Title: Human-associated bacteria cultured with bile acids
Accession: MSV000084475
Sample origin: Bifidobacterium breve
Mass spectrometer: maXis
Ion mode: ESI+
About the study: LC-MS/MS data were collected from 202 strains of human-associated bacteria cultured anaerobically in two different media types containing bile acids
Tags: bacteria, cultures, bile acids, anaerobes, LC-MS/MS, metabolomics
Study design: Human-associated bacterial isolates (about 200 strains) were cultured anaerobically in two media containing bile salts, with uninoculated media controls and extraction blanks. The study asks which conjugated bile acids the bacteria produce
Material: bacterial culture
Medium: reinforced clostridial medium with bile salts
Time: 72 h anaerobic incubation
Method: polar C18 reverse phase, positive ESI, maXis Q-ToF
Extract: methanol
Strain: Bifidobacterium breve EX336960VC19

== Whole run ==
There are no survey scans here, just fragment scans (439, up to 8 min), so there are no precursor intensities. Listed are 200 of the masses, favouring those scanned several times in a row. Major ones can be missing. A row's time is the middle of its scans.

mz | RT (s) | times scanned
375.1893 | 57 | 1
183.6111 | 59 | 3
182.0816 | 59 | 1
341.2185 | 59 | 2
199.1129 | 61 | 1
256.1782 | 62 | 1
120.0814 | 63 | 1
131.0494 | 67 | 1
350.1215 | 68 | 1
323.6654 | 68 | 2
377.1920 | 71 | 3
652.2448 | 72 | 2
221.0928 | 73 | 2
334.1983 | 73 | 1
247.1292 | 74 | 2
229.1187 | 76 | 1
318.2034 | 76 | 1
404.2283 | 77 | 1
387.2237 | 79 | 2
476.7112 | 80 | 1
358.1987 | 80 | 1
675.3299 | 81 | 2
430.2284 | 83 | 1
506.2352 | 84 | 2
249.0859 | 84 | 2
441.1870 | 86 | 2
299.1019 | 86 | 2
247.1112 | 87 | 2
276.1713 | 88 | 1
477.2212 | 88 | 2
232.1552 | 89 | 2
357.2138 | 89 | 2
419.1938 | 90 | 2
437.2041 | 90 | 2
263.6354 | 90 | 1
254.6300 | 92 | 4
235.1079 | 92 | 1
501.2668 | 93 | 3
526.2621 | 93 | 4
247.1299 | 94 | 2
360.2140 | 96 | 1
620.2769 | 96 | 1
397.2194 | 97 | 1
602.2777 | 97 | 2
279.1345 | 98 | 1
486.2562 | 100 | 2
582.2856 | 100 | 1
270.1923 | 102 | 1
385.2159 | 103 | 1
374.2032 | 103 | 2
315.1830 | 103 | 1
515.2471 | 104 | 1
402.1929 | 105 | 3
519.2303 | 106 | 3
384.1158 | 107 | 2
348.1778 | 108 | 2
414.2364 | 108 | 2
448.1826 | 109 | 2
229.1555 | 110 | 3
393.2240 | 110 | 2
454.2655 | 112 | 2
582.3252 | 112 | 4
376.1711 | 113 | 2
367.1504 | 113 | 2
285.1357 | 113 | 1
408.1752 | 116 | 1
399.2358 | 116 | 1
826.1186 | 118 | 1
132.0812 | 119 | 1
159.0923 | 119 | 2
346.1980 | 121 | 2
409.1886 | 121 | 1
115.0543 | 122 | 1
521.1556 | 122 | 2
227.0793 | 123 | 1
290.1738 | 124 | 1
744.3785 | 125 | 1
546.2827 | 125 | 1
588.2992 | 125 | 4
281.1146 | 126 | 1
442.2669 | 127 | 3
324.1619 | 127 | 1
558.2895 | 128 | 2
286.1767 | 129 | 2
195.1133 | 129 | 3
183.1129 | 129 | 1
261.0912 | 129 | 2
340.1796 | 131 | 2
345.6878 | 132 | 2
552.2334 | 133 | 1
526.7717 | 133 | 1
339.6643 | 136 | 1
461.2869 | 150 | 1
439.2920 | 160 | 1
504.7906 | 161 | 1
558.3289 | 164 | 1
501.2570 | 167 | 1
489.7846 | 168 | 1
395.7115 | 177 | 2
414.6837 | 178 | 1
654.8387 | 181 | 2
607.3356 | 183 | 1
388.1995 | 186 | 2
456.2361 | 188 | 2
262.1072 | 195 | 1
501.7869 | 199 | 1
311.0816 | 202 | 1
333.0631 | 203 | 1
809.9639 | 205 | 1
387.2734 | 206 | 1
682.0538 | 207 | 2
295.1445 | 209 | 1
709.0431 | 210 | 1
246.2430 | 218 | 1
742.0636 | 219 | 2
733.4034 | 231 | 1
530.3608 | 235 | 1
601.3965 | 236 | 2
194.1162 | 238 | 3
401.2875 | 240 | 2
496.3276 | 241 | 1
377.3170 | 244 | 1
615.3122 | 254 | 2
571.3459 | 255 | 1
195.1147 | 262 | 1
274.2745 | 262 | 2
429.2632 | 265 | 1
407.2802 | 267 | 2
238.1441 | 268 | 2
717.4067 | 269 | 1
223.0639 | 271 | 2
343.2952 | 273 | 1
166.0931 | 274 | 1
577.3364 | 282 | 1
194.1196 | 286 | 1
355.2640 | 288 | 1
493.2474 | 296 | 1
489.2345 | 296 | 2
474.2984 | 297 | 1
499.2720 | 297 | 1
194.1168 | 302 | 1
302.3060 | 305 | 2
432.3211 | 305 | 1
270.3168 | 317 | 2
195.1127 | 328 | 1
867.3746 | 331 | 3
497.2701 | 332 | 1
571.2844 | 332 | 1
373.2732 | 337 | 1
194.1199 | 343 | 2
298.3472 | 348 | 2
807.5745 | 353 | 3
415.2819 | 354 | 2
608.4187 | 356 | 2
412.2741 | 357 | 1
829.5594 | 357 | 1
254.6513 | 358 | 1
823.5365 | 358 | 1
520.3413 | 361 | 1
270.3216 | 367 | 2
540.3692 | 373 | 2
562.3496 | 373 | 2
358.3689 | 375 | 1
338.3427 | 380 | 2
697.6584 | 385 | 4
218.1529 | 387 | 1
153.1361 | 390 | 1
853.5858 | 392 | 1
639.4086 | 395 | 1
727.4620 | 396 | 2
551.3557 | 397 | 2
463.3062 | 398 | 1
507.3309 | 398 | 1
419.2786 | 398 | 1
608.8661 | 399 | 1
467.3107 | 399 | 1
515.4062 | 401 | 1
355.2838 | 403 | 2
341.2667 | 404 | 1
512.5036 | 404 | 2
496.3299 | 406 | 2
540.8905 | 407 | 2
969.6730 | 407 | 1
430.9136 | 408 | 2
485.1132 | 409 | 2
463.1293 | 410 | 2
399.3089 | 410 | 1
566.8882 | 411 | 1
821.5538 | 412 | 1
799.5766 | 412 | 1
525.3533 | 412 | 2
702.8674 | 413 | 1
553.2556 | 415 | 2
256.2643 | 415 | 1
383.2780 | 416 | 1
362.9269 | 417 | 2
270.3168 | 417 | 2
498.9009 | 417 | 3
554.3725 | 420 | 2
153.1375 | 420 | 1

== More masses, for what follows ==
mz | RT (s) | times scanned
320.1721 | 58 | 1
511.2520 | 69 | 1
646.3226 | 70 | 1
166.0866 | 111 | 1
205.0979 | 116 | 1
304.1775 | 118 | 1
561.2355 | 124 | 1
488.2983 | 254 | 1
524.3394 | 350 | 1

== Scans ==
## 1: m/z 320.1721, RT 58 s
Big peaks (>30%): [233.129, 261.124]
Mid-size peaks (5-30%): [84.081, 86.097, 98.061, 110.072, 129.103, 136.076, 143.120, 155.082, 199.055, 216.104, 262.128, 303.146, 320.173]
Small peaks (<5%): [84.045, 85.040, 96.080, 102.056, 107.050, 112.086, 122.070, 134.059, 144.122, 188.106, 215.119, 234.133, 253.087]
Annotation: [M+H]+ of C15H21N5O3; a weak lead is N=C(N)NCCCC1NC(=O)C(Cc2ccc(O)cc2)NC1=O or something close to it.
Assigned peaks:
  84.045 C4H6NO+
  84.081 C5H10N+
  98.061 C5H8NO+
  110.072 C5H8N3+
  136.076 C8H10NO+
  155.082 C7H11N2O2+
  233.129 C13H17N2O2+ loss of C2H5N3O
  261.124 C14H17N2O3+ loss of CH5N3
  303.146 C15H19N4O3+ loss of NH3
  320.173 C15H22N5O3+ precursor

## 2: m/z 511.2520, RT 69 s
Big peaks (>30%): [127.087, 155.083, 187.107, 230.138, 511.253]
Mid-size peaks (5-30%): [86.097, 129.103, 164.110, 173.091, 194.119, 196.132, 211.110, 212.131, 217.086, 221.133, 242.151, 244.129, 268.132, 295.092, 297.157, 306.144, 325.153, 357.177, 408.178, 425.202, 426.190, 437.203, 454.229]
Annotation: [M+H]+ of C22H34N6O8; a weak lead is CC(NC(=O)C1CCCN1C(=O)CNC(=O)C1CC(O)CN1C(=O)C1CCCN1C(=O)CN)C(=O)O or something close to it.
Assigned peaks:
  86.097 C5H12N+
  127.087 C6H11N2O+
  187.107 C8H15N2O3+
  196.132 C11H18NO2+
  211.110 C13H13N3+•
  217.086 C13H13O3+
  221.133 C17H17+
  230.138 C11H20NO4+
  244.129 C10H18N3O4+
  268.132 C17H18NO2+
  295.092 C13H15N2O6+
  306.144 C15H20N3O4+
  325.153 C19H21N2O3+
  357.177 C15H25N4O6+
  425.202 C19H29N4O7+ loss of C3H6N2O
  437.203 C20H29N4O7+ loss of C2H6N2O
  454.229 C20H32N5O7+ loss of C2H3NO
  511.253 C22H35N6O8+ precursor

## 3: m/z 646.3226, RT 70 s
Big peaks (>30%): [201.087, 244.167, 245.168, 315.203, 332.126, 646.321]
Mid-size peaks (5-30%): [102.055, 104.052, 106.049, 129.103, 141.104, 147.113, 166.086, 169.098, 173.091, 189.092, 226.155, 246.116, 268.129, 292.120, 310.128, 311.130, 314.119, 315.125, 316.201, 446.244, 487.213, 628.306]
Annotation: [M+H]+ of C27H47N7O9S; a weak lead is CSCCC(NC(=O)C(C)NC(=O)C(N)CCC(=O)O)C(=O)NC(C)C(=O)N1CCCC1C(=O)NC(CCCCN)C(=O)O or something close to it. Likely class: Polypeptides.
Assigned peaks:
  102.055 C4H8NO2+
  104.052 C4H10NS+
  106.049 C3H8NO3+
  129.103 C6H13N2O+
  147.113 C6H15N2O2+
  169.098 C8H13N2O2+
  173.091 C7H13N2O3+
  226.155 C11H20N3O2+
  315.203 C14H27N4O4+
  316.201 C18H26N3O2+
  646.321 C27H48N7O9S+ precursor

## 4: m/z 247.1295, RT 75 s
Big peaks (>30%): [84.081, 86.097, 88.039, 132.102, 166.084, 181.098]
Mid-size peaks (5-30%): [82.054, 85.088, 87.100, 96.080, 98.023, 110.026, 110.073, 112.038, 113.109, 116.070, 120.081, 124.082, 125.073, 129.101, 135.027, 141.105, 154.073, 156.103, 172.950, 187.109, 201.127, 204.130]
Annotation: [M+H]+ of C10H18N2O5; probably aspartylleucine, CC(C)CC(NC(=O)C(N)CC(=O)O)C(=O)O or a near isomer. Likely class: Carboxylic acids and derivatives.
Structure candidates for C10H18N2O5 [M+H]+, most likely first:
  aspartylleucine, CC(C)CC(NC(=O)C(N)CC(=O)O)C(=O)O 0.36
  Asp-Ile, CCC(C)C(NC(=O)C(N)CC(=O)O)C(=O)O 0.04
  something else 0.60
Assigned peaks:
  84.081 C5H10N+
  86.097 C5H12N+
  88.039 C3H6NO2+
  96.080 C6H10N+
  112.038 C5H6NO2+
  116.070 C5H10NO2+
  120.081 C8H10N+
  129.101 C6H13N2O+
  132.102 C6H14NO2+
  156.103 C8H14NO2+ loss of C2H5NO3
  181.098 C9H13N2O2+
  187.109 C8H15N2O3+ loss of C2H4O2

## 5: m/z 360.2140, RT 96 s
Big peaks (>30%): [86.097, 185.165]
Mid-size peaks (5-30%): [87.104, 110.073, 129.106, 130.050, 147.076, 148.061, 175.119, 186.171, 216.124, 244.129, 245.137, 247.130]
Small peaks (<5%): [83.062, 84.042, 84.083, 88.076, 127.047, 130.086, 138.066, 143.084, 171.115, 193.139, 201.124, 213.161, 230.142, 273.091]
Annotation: [M+H]+ of C16H29N3O6; a weak lead is Leu-Val-Glu, CC(C)CC(N)C(=O)NC(C(=O)NC(CCC(=O)O)C(=O)O)C(C)C or something close to it.
Structure candidates for C16H29N3O6 [M+H]+, most likely first:
  Leu-Val-Glu, CC(C)CC(N)C(=O)NC(C(=O)NC(CCC(=O)O)C(=O)O)C(C)C 0.29
  Ile-Val-Glu, CCC(C)C(N)C(=O)NC(C(=O)NC(CCC(=O)O)C(=O)O)C(C)C 0.13
  something else 0.58
Assigned peaks:
  86.097 C5H12N+
  88.076 C4H10NO+
  130.050 C5H8NO3+
  147.076 C5H11N2O3+
  148.061 C5H10NO4+
  185.165 C10H21N2O+
  213.161 C11H21N2O2+
  216.124 C10H18NO4+
  244.129 C10H18N3O4+
  247.130 C10H19N2O5+

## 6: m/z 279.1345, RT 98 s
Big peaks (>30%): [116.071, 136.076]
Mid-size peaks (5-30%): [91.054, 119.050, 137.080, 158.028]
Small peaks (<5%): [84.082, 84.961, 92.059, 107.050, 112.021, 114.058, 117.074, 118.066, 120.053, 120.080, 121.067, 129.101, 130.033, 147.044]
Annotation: Tentative: tyrosyl-proline (C14H18N2O4, [M+H]+), NC(Cc1ccc(O)cc1)C(=O)N1CCCC1C(=O)O, or a close isomer. Belongs to Carboxylic acids and derivatives.
Assigned peaks:
  91.054 C7H7+
  116.071 C5H10NO2+
  119.050 C8H7O+
  120.080 C8H10N+
  136.076 C8H10NO+
  147.044 C9H7O2+

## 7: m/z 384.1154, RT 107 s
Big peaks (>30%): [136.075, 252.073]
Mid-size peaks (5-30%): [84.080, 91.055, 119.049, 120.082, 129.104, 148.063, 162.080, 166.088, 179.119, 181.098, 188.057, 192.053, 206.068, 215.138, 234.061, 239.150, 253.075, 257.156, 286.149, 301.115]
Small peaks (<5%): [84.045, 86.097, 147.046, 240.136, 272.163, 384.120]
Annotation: Likely S-N6-succinyladenosine, O=C(O)CC(Nc1ncnc2c1ncn2C1OC(CO)C(O)C1O)C(=O)O (C14H17N5O8, [M+H]+). Likely class: Purine nucleosides.
Structure candidates for C14H17N5O8 [M+H]+, most likely first:
  S-N6-succinyladenosine, O=C(O)CC(Nc1ncnc2c1ncn2C1OC(CO)C(O)C1O)C(=O)O 0.78
  something else 0.22
Assigned peaks:
  84.045 C4H6NO+
  84.080 C5H10N+
  86.097 C5H12N+
  91.055 C7H7+
  119.049 C8H7O+
  120.082 C8H10N+
  136.075 C8H10NO+
  179.119 C10H15N2O+
  188.057 C8H6N5O+
  206.068 C8H8N5O2+
  252.073 C9H10N5O4+ from *n1cnc2c(NC(CC(=O)O)C(=O)O)ncnc21
  301.115 C11H17N4O6+ loss of C3HNO2

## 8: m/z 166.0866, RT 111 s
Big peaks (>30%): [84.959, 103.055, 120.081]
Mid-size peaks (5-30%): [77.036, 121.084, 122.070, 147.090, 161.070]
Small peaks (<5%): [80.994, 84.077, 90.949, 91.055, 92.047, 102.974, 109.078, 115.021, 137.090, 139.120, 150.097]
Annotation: Likely Phenylalanine, NC(Cc1ccccc1)C(=O)O (C9H11NO2, [M+H]+). A better scan would help confirm this.
Structure candidates for C9H11NO2 [M+H]+, most likely first:
  Phenylalanine, NC(Cc1ccccc1)C(=O)O 0.78
  something else 0.22
Assigned peaks:
  103.055 C8H7+ loss of CH5NO2
  120.081 C8H10N+ phenylalanine immonium

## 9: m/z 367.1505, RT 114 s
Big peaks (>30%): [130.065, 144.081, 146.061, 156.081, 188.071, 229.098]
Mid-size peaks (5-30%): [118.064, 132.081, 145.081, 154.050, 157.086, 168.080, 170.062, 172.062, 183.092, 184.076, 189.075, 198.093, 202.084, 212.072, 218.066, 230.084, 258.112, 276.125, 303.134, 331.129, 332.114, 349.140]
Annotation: Formula C17H22N2O7, ion [M+H]+. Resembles 1-beta-D-Glucopyranosyl-L-tryptophan (NC(Cc1cn(C2OC(CO)C(O)C(O)C2O)c2ccccc12)C(=O)O) but not peak for peak; possibly an isomer.
Assigned peaks:
  118.064 C8H8N+
  130.065 C9H8N+
  132.081 C9H10N+
  144.081 C10H10N+
  146.061 C9H8NO+
  154.050 C7H8NO3+
  156.081 C11H10N+
  168.080 C12H10N+
  183.092 C12H11N2+
  184.076 C12H10NO+
  188.071 C11H10NO2+
  218.066 C8H12NO6+
  229.098 C13H13N2O2+
  258.112 C15H16NO3+
  303.134 C16H19N2O4+ loss of CH2O2 + H2O
  332.114 C17H18NO6+ loss of H2O + NH3

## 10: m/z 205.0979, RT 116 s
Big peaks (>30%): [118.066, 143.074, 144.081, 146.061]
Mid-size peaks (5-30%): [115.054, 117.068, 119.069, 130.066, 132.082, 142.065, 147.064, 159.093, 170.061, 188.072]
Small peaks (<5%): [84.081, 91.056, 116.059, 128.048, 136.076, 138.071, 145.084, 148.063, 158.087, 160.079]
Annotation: Tryptophan, C11H12N2O2, [M+H]+, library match (level 2). SMILES c1(CC(N)C(=O)O)c[nH]c2ccccc12.
Assigned peaks:
  115.054 C9H7+ loss of C2H6N2O2
  118.066 C8H8N+ from *c1c[nH]c2ccccc12
  130.066 C9H8N+ indolylmethyl (quinolinium)
  132.082 C9H10N+ from *Cc1c[nH]c2ccccc12
  142.065 C10H8N+ loss of CH5NO2
  143.074 C10H9N+•
  144.081 C10H10N+ loss of CH3NO2
  146.061 C9H8NO+ loss of C2H5NO
  159.093 C10H11N2+ tryptophan immonium

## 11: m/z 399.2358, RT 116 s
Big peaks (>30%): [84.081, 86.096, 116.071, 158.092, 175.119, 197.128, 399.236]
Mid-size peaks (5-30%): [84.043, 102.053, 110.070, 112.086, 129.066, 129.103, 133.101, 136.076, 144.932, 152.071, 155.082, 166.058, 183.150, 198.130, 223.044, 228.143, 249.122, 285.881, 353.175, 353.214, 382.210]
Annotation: [M+H]+ of C17H30N6O5; a weak lead is Pyroglutamylisoleucylarginine, CCC(C)C(NC(=O)C1CCC(=O)N1)C(=O)NC(CCCN=C(N)N)C(=O)O or something close to it.
Structure candidates for C17H30N6O5 [M+H]+, most likely first:
  Pyroglutamylisoleucylarginine, CCC(C)C(NC(=O)C1CCC(=O)N1)C(=O)NC(CCCN=C(N)N)C(=O)O 0.14
  CC(C)CC(NC(=O)C1CCC(=O)N1)C(=O)NC(CCCN=C(N)N)C(=O)O 0.08
  something else 0.78
Assigned peaks:
  84.043 C4H6NO+
  84.081 C5H10N+
  86.096 C5H12N+
  110.070 C5H8N3+
  112.086 C5H10N3+
  116.071 C5H10NO2+
  129.066 C5H9N2O2+
  129.103 C6H13N2O+
  133.101 C10H13+
  136.076 C8H10NO+
  152.071 C8H10NO2+
  155.082 C7H11N2O2+
  158.092 C6H12N3O2+
  175.119 C6H15N4O2+
  197.128 C10H17N2O2+
  249.122 C11H15N5O2+•
  382.210 C17H28N5O5+ loss of NH3
  399.236 C17H31N6O5+ precursor

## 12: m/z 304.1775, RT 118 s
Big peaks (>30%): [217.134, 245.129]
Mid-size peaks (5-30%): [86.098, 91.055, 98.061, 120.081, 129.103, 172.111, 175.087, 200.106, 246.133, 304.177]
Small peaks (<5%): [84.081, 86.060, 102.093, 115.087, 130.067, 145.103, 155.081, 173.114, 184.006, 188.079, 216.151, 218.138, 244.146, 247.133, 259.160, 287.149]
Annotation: [M+H]+ of C15H21N5O2; probably N=C(N)NCCCC1NC(=O)C(Cc2ccccc2)NC1=O or a near isomer. Likely class: Carboxylic acids and derivatives.
Assigned peaks:
  91.055 C7H7+
  98.061 C5H8NO+
  120.081 C8H10N+
  129.103 C6H13N2O+
  172.111 C12H14N+
  175.087 C10H11N2O+
  200.106 C13H14NO+
  217.134 C13H17N2O+ loss of C2H5N3O
  245.129 C14H17N2O2+ loss of CH5N3
  287.149 C15H19N4O2+ loss of NH3
  304.177 C15H22N5O2+ precursor

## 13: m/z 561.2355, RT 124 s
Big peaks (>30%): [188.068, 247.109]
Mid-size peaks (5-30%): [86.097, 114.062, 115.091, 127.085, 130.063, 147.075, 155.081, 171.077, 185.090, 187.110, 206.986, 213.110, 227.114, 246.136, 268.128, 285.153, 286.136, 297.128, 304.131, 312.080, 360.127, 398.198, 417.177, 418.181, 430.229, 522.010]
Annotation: [M+NH4]+ of C23H34N3O10P; a weak lead is phosphoramidon, CC(C)CC(NP(=O)(O)OC1OC(C)C(O)C(O)C1O)C(=O)NC(Cc1c[nH]c2ccccc12)C(=O)O or something close to it. A better scan would help confirm this.
Structure candidates for C23H34N3O10P [M+NH4]+, most likely first:
  phosphoramidon, CC(C)CC(NP(=O)(O)OC1OC(C)C(O)C(O)C1O)C(=O)NC(Cc1c[nH]c2ccccc12)C(=O)O 0.35
  something else 0.65
Assigned peaks:
  86.097 C5H12N+
  155.081 C7H11N2O2+
  188.068 C4H15NO5P+
  213.110 C5H18N4O3P+
  268.128 C12H18N3O4+
  304.131 C13H23NO5P+
  312.080 C5H19N3O10P+

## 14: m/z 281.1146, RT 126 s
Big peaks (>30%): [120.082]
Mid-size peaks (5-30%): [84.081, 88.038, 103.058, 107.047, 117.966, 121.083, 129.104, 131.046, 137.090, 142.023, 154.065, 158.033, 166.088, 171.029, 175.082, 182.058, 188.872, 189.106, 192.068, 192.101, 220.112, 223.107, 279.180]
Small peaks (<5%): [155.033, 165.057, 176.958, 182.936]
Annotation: [M+H]+ of C13H16N2O5; a weak lead is Asp-Phe, NC(CC(=O)O)C(=O)NC(Cc1ccccc1)C(=O)O or something close to it. Likely class: Carboxylic acids and derivatives.
Assigned peaks:
  84.081 C5H10N+
  120.082 C8H10N+
  154.065 C11H8N+
  158.033 C5H6N2O4+•
  171.029 C7H7O5+
  192.101 C11H14NO2+ loss of C2H3NO3
  223.107 C11H15N2O3+ loss of C2H2O2

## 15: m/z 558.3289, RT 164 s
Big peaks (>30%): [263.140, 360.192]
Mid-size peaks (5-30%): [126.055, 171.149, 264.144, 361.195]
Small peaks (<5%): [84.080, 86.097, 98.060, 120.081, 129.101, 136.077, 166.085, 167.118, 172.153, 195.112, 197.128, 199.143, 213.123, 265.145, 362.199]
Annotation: [M+H]+ of C29H43N5O6; probably CC(C)C(N)C(=O)NC(C(=O)N1CCCC1C(=O)N1CCCC1C(=O)NC(Cc1ccccc1)C(=O)O)C(C)C or a near isomer. Likely class: Polypeptides.
Assigned peaks:
  126.055 C6H8NO2+
  171.149 C9H19N2O+
  195.112 C10H15N2O2+
  263.140 C14H19N2O3+
  360.192 C19H26N3O4+

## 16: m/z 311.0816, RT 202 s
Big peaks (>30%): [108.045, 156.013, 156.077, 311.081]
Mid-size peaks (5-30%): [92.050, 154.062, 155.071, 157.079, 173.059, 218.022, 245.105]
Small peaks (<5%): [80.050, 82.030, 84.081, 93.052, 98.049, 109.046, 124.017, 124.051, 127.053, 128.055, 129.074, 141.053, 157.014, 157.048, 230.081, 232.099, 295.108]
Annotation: Likely Sulfadimethoxine, COc1cc(NS(=O)(=O)c2ccc(N)cc2)nc(OC)n1 (C12H14N4O4S, [M+H]+).
Structure candidates for C12H14N4O4S [M+H]+, most likely first:
  Sulfadimethoxine, COc1cc(NS(=O)(=O)c2ccc(N)cc2)nc(OC)n1 0.78
  sulphamoprine, COc1cc(OC)nc(NS(=O)(=O)c2ccc(N)cc2)n1 0.09
  Sulfadoxine, COc1ncnc(NS(=O)(=O)c2ccc(N)cc2)c1OC 0.05
  something else 0.08
Assigned peaks:
  92.050 C6H6N+ from *c1ccc(N)cc1
  108.045 C6H6NO+
  154.062 C8H10O3+•
  155.071 C8H11O3+
  156.077 C6H10N3O2+ from *Nc1cc(OC)nc(OC)n1
  218.022 C6H8N3O4S+ from *S(=O)(=O)Nc1cc(OC)nc(OC)n1
  311.081 C12H15N4O4S+ precursor

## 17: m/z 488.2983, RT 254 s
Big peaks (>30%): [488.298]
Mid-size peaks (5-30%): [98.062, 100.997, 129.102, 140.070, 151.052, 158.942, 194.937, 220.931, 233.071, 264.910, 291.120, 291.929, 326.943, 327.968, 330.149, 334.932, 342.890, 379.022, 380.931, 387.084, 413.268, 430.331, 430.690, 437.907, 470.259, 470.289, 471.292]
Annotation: [M+Na]+ of C26H43NO6; a weak lead is glycocholic acid, CC(CCC(=O)NCC(=O)O)C1CCC2C3C(O)CC4CC(O)CCC4(C)C3CC(O)C12C or something close to it.

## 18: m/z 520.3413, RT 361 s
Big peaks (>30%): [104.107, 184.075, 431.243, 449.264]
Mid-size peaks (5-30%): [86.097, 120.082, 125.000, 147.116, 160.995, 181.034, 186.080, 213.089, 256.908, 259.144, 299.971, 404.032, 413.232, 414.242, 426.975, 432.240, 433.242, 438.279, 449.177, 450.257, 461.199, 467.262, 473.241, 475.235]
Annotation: Lipid: LPC 18:2 (C26H50NO7P, [M+H]+).
Assigned peaks:
  86.097 C5H12N+
  104.107 C5H14NO+
  120.082 C8H10N+
  125.000 C2H6O4P+
  184.075 C12H10NO+
  213.089 C7H18O5P+
  431.243 C21H38NO6P+•
  438.279 C24H41NO4P+
  449.264 C22H42O7P+ loss of C4H9N

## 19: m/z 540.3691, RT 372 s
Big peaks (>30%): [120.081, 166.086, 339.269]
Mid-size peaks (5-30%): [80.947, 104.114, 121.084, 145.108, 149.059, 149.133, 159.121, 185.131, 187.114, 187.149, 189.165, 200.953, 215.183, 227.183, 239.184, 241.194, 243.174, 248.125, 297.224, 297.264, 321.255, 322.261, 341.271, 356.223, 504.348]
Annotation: [M+H]+ of C33H49NO5; probably Phenylalanine conjugated chenodeoxycholic acid, CC(CCC(=O)NC(Cc1ccccc1)C(=O)O)C1CCC2C3C(O)CC4CC(O)CCC4(C)C3CCC12C or a near isomer. Likely class: Steroids and steroid derivatives.
Structure candidates for C33H49NO5 [M+H]+, most likely first:
  Phenylalanine conjugated chenodeoxycholic acid, CC(CCC(=O)NC(Cc1ccccc1)C(=O)O)C1CCC2C3C(O)CC4CC(O)CCC4(C)C3CCC12C 0.23
  Phe-DCA, CC(CCC(=O)NC(Cc1ccccc1)C(=O)O)C1CCC2C3CCC4CC(O)CCC4(C)C3CC(O)C12C 0.06
  COC(=O)C(NC(=O)CCC(C)C1CCC2C3CCC4CC(O)CCC4(C)C3CC(O)C12C)c1ccccc1 0.05
  something else 0.66
Assigned peaks:
  120.081 C8H10N+
  149.133 C11H17+
  166.086 C9H12NO2+
  189.165 C14H21+
  241.194 C18H25+
  243.174 C17H23O+
  339.269 C24H35O+
  356.223 C22H30NO3+
  504.348 C33H46NO3+ loss of 2 H2O

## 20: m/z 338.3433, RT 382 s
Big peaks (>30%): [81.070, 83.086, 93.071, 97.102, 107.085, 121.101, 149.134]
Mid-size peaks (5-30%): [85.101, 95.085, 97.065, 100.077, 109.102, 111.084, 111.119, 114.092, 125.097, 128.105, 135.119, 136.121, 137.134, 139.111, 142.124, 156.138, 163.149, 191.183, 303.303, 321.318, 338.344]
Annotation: A weak lead: FA 22:1 amide, C22H43NO, [M+H]+.
Assigned peaks:
  81.070 C6H9+
  83.086 C6H11+
  85.101 C6H13+
  95.085 C7H11+
  97.065 C6H9O+
  107.085 C8H11+
  109.102 C8H13+
  114.092 C6H12NO+
  121.101 C9H13+
  125.097 C8H13O+
  139.111 C9H15O+
  156.138 C9H18NO+
  163.149 C12H19+
  303.303 C22H39+ loss of H2O + NH3
  338.344 C22H44NO+ precursor

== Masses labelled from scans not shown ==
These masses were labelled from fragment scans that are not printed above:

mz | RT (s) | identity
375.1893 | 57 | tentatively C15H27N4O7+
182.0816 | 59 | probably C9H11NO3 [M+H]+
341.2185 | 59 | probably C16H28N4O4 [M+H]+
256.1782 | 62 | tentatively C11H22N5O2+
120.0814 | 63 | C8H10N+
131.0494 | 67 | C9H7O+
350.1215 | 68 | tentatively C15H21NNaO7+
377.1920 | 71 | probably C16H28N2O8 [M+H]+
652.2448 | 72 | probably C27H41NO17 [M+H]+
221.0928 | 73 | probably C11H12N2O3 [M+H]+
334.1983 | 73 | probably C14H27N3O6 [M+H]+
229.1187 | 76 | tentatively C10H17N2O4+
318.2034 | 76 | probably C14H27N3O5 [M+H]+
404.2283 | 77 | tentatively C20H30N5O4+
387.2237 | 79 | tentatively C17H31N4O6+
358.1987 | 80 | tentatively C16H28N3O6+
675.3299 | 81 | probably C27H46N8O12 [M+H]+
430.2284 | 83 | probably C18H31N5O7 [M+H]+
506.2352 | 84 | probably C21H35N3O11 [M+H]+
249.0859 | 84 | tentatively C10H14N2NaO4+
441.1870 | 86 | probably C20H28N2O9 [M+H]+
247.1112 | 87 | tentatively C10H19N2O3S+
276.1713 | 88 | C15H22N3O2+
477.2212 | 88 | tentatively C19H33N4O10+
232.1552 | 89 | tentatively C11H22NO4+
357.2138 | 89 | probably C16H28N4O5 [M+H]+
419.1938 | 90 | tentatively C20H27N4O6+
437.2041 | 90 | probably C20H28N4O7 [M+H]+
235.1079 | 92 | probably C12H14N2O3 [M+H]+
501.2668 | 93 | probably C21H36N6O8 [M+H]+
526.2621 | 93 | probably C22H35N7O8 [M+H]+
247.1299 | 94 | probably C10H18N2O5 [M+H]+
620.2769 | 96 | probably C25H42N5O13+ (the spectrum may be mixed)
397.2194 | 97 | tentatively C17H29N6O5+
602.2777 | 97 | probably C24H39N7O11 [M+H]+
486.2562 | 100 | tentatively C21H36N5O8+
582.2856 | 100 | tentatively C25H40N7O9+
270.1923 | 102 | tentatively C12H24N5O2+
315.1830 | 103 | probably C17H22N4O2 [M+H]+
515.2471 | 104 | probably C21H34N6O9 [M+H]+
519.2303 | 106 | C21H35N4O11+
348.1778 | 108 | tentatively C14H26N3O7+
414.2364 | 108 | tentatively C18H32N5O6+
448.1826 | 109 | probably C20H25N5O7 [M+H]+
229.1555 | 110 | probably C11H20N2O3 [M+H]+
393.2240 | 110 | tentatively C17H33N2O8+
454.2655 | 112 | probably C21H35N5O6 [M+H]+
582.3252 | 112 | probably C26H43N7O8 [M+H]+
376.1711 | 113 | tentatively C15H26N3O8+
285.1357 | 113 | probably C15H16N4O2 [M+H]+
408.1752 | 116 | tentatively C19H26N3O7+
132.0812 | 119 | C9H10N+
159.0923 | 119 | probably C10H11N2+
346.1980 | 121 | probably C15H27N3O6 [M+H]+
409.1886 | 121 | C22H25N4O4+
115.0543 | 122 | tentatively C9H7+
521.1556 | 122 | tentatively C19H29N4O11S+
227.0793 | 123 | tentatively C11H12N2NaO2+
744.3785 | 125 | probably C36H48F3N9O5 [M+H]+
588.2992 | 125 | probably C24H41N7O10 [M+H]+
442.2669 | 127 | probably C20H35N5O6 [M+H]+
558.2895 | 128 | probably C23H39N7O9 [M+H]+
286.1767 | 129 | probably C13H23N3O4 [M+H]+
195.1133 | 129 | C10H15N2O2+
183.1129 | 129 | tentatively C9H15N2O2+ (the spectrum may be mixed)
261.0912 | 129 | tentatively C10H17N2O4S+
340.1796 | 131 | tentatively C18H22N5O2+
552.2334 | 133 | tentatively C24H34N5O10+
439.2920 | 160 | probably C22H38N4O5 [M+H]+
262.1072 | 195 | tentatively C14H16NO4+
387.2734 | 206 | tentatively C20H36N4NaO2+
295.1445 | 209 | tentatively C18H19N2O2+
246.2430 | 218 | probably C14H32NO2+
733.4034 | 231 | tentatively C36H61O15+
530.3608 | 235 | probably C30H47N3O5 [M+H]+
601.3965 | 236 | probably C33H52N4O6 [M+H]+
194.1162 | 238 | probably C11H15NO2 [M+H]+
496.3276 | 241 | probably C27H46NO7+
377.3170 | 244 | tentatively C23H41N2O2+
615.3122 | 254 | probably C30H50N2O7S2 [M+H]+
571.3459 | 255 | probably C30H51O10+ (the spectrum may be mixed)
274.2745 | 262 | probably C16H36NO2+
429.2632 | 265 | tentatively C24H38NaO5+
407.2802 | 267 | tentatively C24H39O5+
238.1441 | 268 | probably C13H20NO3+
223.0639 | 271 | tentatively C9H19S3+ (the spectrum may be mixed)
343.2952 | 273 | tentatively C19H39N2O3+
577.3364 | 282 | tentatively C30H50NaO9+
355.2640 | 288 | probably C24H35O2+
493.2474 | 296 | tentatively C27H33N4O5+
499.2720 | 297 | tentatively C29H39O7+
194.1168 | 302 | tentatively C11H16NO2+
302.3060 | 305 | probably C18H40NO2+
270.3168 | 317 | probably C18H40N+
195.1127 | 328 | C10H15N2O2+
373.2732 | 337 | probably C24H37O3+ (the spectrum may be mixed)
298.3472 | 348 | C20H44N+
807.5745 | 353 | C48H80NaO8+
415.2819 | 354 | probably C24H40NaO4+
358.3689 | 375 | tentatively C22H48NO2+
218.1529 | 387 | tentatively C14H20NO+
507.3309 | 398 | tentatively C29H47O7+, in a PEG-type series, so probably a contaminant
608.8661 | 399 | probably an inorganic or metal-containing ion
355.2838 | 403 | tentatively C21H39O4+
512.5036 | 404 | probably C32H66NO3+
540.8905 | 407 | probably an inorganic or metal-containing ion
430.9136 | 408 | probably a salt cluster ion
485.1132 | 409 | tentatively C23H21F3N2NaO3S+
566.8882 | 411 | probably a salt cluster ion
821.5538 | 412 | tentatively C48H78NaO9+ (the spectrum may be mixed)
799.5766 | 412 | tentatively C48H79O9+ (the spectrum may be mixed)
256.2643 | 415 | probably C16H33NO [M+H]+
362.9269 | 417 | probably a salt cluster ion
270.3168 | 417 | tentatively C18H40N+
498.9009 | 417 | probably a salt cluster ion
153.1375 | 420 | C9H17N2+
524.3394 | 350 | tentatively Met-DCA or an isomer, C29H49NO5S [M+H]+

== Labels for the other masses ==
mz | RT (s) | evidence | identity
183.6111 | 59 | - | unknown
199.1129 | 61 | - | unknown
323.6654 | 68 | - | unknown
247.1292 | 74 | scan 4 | likely aspartylleucine or an isomer, C10H18N2O5 [M+H]+
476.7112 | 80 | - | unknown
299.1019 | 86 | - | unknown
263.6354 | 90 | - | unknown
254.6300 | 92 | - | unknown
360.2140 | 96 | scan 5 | tentatively Leu-Val-Glu or an isomer, C16H29N3O6 [M+H]+
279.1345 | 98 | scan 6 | tentatively tyrosyl-proline or an isomer, C14H18N2O4 [M+H]+
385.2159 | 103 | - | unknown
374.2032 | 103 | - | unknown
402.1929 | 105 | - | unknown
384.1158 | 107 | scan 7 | likely S-N6-succinyladenosine, C14H17N5O8 [M+H]+
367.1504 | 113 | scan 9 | tentatively 1-beta-D-Glucopyranosyl-L-tryptophan or an isomer, C17H22N2O7 [M+H]+
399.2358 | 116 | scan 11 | tentatively Pyroglutamylisoleucylarginine or an isomer, C17H30N6O5 [M+H]+
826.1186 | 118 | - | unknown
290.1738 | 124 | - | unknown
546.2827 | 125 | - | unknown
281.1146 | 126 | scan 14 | tentatively Asp-Phe or an isomer, C13H16N2O5 [M+H]+
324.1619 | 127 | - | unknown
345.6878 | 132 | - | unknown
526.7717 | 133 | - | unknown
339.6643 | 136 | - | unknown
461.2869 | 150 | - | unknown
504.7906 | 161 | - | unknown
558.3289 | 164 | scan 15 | likely CC(C)C(N)C(=O)NC(C(=O)N1CCCC1C(=O)N1CCCC1C(=O)NC(Cc1ccccc1)C(=O)O)C(C)C or an isomer, C29H43N5O6 [M+H]+
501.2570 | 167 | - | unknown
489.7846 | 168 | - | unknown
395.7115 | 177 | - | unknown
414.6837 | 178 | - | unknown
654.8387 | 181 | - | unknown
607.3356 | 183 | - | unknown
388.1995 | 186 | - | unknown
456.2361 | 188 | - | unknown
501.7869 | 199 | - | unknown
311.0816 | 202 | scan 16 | likely Sulfadimethoxine, C12H14N4O4S [M+H]+, often an added standard
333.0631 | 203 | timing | probably [M+Na]+ of the molecule that gives 311.0816 (likely Sulfadimethoxine), often an added standard
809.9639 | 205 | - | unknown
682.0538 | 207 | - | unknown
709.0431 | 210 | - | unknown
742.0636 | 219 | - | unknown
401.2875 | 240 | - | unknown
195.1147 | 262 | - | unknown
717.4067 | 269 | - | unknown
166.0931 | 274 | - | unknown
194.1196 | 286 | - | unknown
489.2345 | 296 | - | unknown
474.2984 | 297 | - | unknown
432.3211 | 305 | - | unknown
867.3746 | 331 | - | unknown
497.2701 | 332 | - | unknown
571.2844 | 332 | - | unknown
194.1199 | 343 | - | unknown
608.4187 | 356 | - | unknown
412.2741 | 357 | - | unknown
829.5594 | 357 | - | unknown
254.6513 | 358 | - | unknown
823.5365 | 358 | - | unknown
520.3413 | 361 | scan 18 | LPC 18:2, C26H50NO7P [M+H]+
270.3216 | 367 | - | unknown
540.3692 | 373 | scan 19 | likely Phenylalanine conjugated chenodeoxycholic acid or an isomer, C33H49NO5 [M+H]+
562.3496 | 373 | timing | probably [M+Na]+ of the molecule that gives 540.3692 (C33H49NO5)
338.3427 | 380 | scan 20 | tentatively FA 22:1 amide, C22H43NO [M+H]+, usually a lab contaminant
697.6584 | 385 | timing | probably [2M+Na]+ of the molecule that gives 338.3427 (tentatively FA 22:1 amide), usually a lab contaminant
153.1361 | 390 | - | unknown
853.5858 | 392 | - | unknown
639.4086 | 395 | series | probably an ethoxylated polymer, in a series 44.026 Da apart in neutral mass
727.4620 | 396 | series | probably an ethoxylated polymer, in a series 44.026 Da apart in neutral mass
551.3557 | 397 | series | probably an ethoxylated polymer, in a series 44.026 Da apart in neutral mass
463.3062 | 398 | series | probably an ethoxylated polymer, in a series 44.026 Da apart in neutral mass
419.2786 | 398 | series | probably an ethoxylated polymer, in a series 44.026 Da apart in neutral mass
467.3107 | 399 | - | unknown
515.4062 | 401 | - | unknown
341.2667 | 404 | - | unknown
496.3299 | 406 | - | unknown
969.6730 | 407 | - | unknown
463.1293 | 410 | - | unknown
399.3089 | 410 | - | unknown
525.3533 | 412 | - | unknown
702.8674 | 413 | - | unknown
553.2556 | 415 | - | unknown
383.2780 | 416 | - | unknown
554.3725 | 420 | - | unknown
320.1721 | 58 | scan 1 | tentatively N=C(N)NCCCC1NC(=O)C(Cc2ccc(O)cc2)NC1=O or an isomer, C15H21N5O3 [M+H]+
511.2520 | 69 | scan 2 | tentatively CC(NC(=O)C1CCCN1C(=O)CNC(=O)C1CC(O)CN1C(=O)C1CCCN1C(=O)CN)C(=O)O or an isomer, C22H34N6O8 [M+H]+
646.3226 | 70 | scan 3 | tentatively CSCCC(NC(=O)C(C)NC(=O)C(N)CCC(=O)O)C(=O)NC(C)C(=O)N1CCCC1C(=O)NC(CCCCN)C(=O)O or an isomer, C27H47N7O9S [M+H]+
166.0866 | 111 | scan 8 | likely Phenylalanine, C9H11NO2 [M+H]+
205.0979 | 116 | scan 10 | putatively Tryptophan, C11H12N2O2 [M+H]+
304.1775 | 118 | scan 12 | likely N=C(N)NCCCC1NC(=O)C(Cc2ccccc2)NC1=O or an isomer, C15H21N5O2 [M+H]+
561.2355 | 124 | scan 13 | tentatively phosphoramidon or an isomer, C23H34N3O10P [M+NH4]+
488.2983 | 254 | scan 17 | tentatively glycocholic acid or an isomer, C26H43NO6 [M+Na]+

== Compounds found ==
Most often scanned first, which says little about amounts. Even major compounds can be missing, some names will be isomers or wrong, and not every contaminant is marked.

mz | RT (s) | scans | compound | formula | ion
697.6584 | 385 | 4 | tentatively FA 22:1 amide, usually a lab contaminant | C22H43NO | probably [2M+Na]+
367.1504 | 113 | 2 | tentatively 1-beta-D-Glucopyranosyl-L-tryptophan or an isomer | C17H22N2O7 | [M+H]+
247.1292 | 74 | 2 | likely aspartylleucine or an isomer | C10H18N2O5 | [M+H]+
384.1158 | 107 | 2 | likely S-N6-succinyladenosine | C14H17N5O8 | [M+H]+
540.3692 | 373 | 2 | likely Phenylalanine conjugated chenodeoxycholic acid or an isomer | C33H49NO5 | [M+H]+
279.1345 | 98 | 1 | tentatively tyrosyl-proline or an isomer | C14H18N2O4 | [M+H]+
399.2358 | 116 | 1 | tentatively Pyroglutamylisoleucylarginine or an isomer | C17H30N6O5 | [M+H]+
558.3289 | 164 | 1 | likely CC(C)C(N)C(=O)NC(C(=O)N1CCCC1C(=O)N1CCCC1C(=O)NC(Cc1ccccc1)C(=O)O)C(C)C or an isomer | C29H43N5O6 | [M+H]+
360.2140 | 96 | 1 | tentatively Leu-Val-Glu or an isomer | C16H29N3O6 | [M+H]+
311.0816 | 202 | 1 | likely Sulfadimethoxine, often an added standard | C12H14N4O4S | [M+H]+
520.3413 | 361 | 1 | LPC 18:2 | C26H50NO7P | [M+H]+
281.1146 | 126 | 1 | tentatively Asp-Phe or an isomer | C13H16N2O5 | [M+H]+
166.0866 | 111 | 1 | likely Phenylalanine | C9H11NO2 | [M+H]+
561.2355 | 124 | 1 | tentatively phosphoramidon or an isomer | C23H34N3O10P | [M+NH4]+
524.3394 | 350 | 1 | tentatively Met-DCA or an isomer | C29H49NO5S | [M+H]+
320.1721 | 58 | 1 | tentatively N=C(N)NCCCC1NC(=O)C(Cc2ccc(O)cc2)NC1=O or an isomer | C15H21N5O3 | [M+H]+
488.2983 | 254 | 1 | tentatively glycocholic acid or an isomer | C26H43NO6 | [M+Na]+
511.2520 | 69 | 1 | tentatively CC(NC(=O)C1CCCN1C(=O)CNC(=O)C1CC(O)CN1C(=O)C1CCCN1C(=O)CN)C(=O)O or an isomer | C22H34N6O8 | [M+H]+
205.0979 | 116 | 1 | putatively Tryptophan | C11H12N2O2 | [M+H]+
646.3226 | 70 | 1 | tentatively CSCCC(NC(=O)C(C)NC(=O)C(N)CCC(=O)O)C(=O)NC(C)C(=O)N1CCCC1C(=O)NC(CCCCN)C(=O)O or an isomer | C27H47N7O9S | [M+H]+
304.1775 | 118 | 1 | likely N=C(N)NCCCC1NC(=O)C(Cc2ccccc2)NC1=O or an isomer | C15H21N5O2 | [M+H]+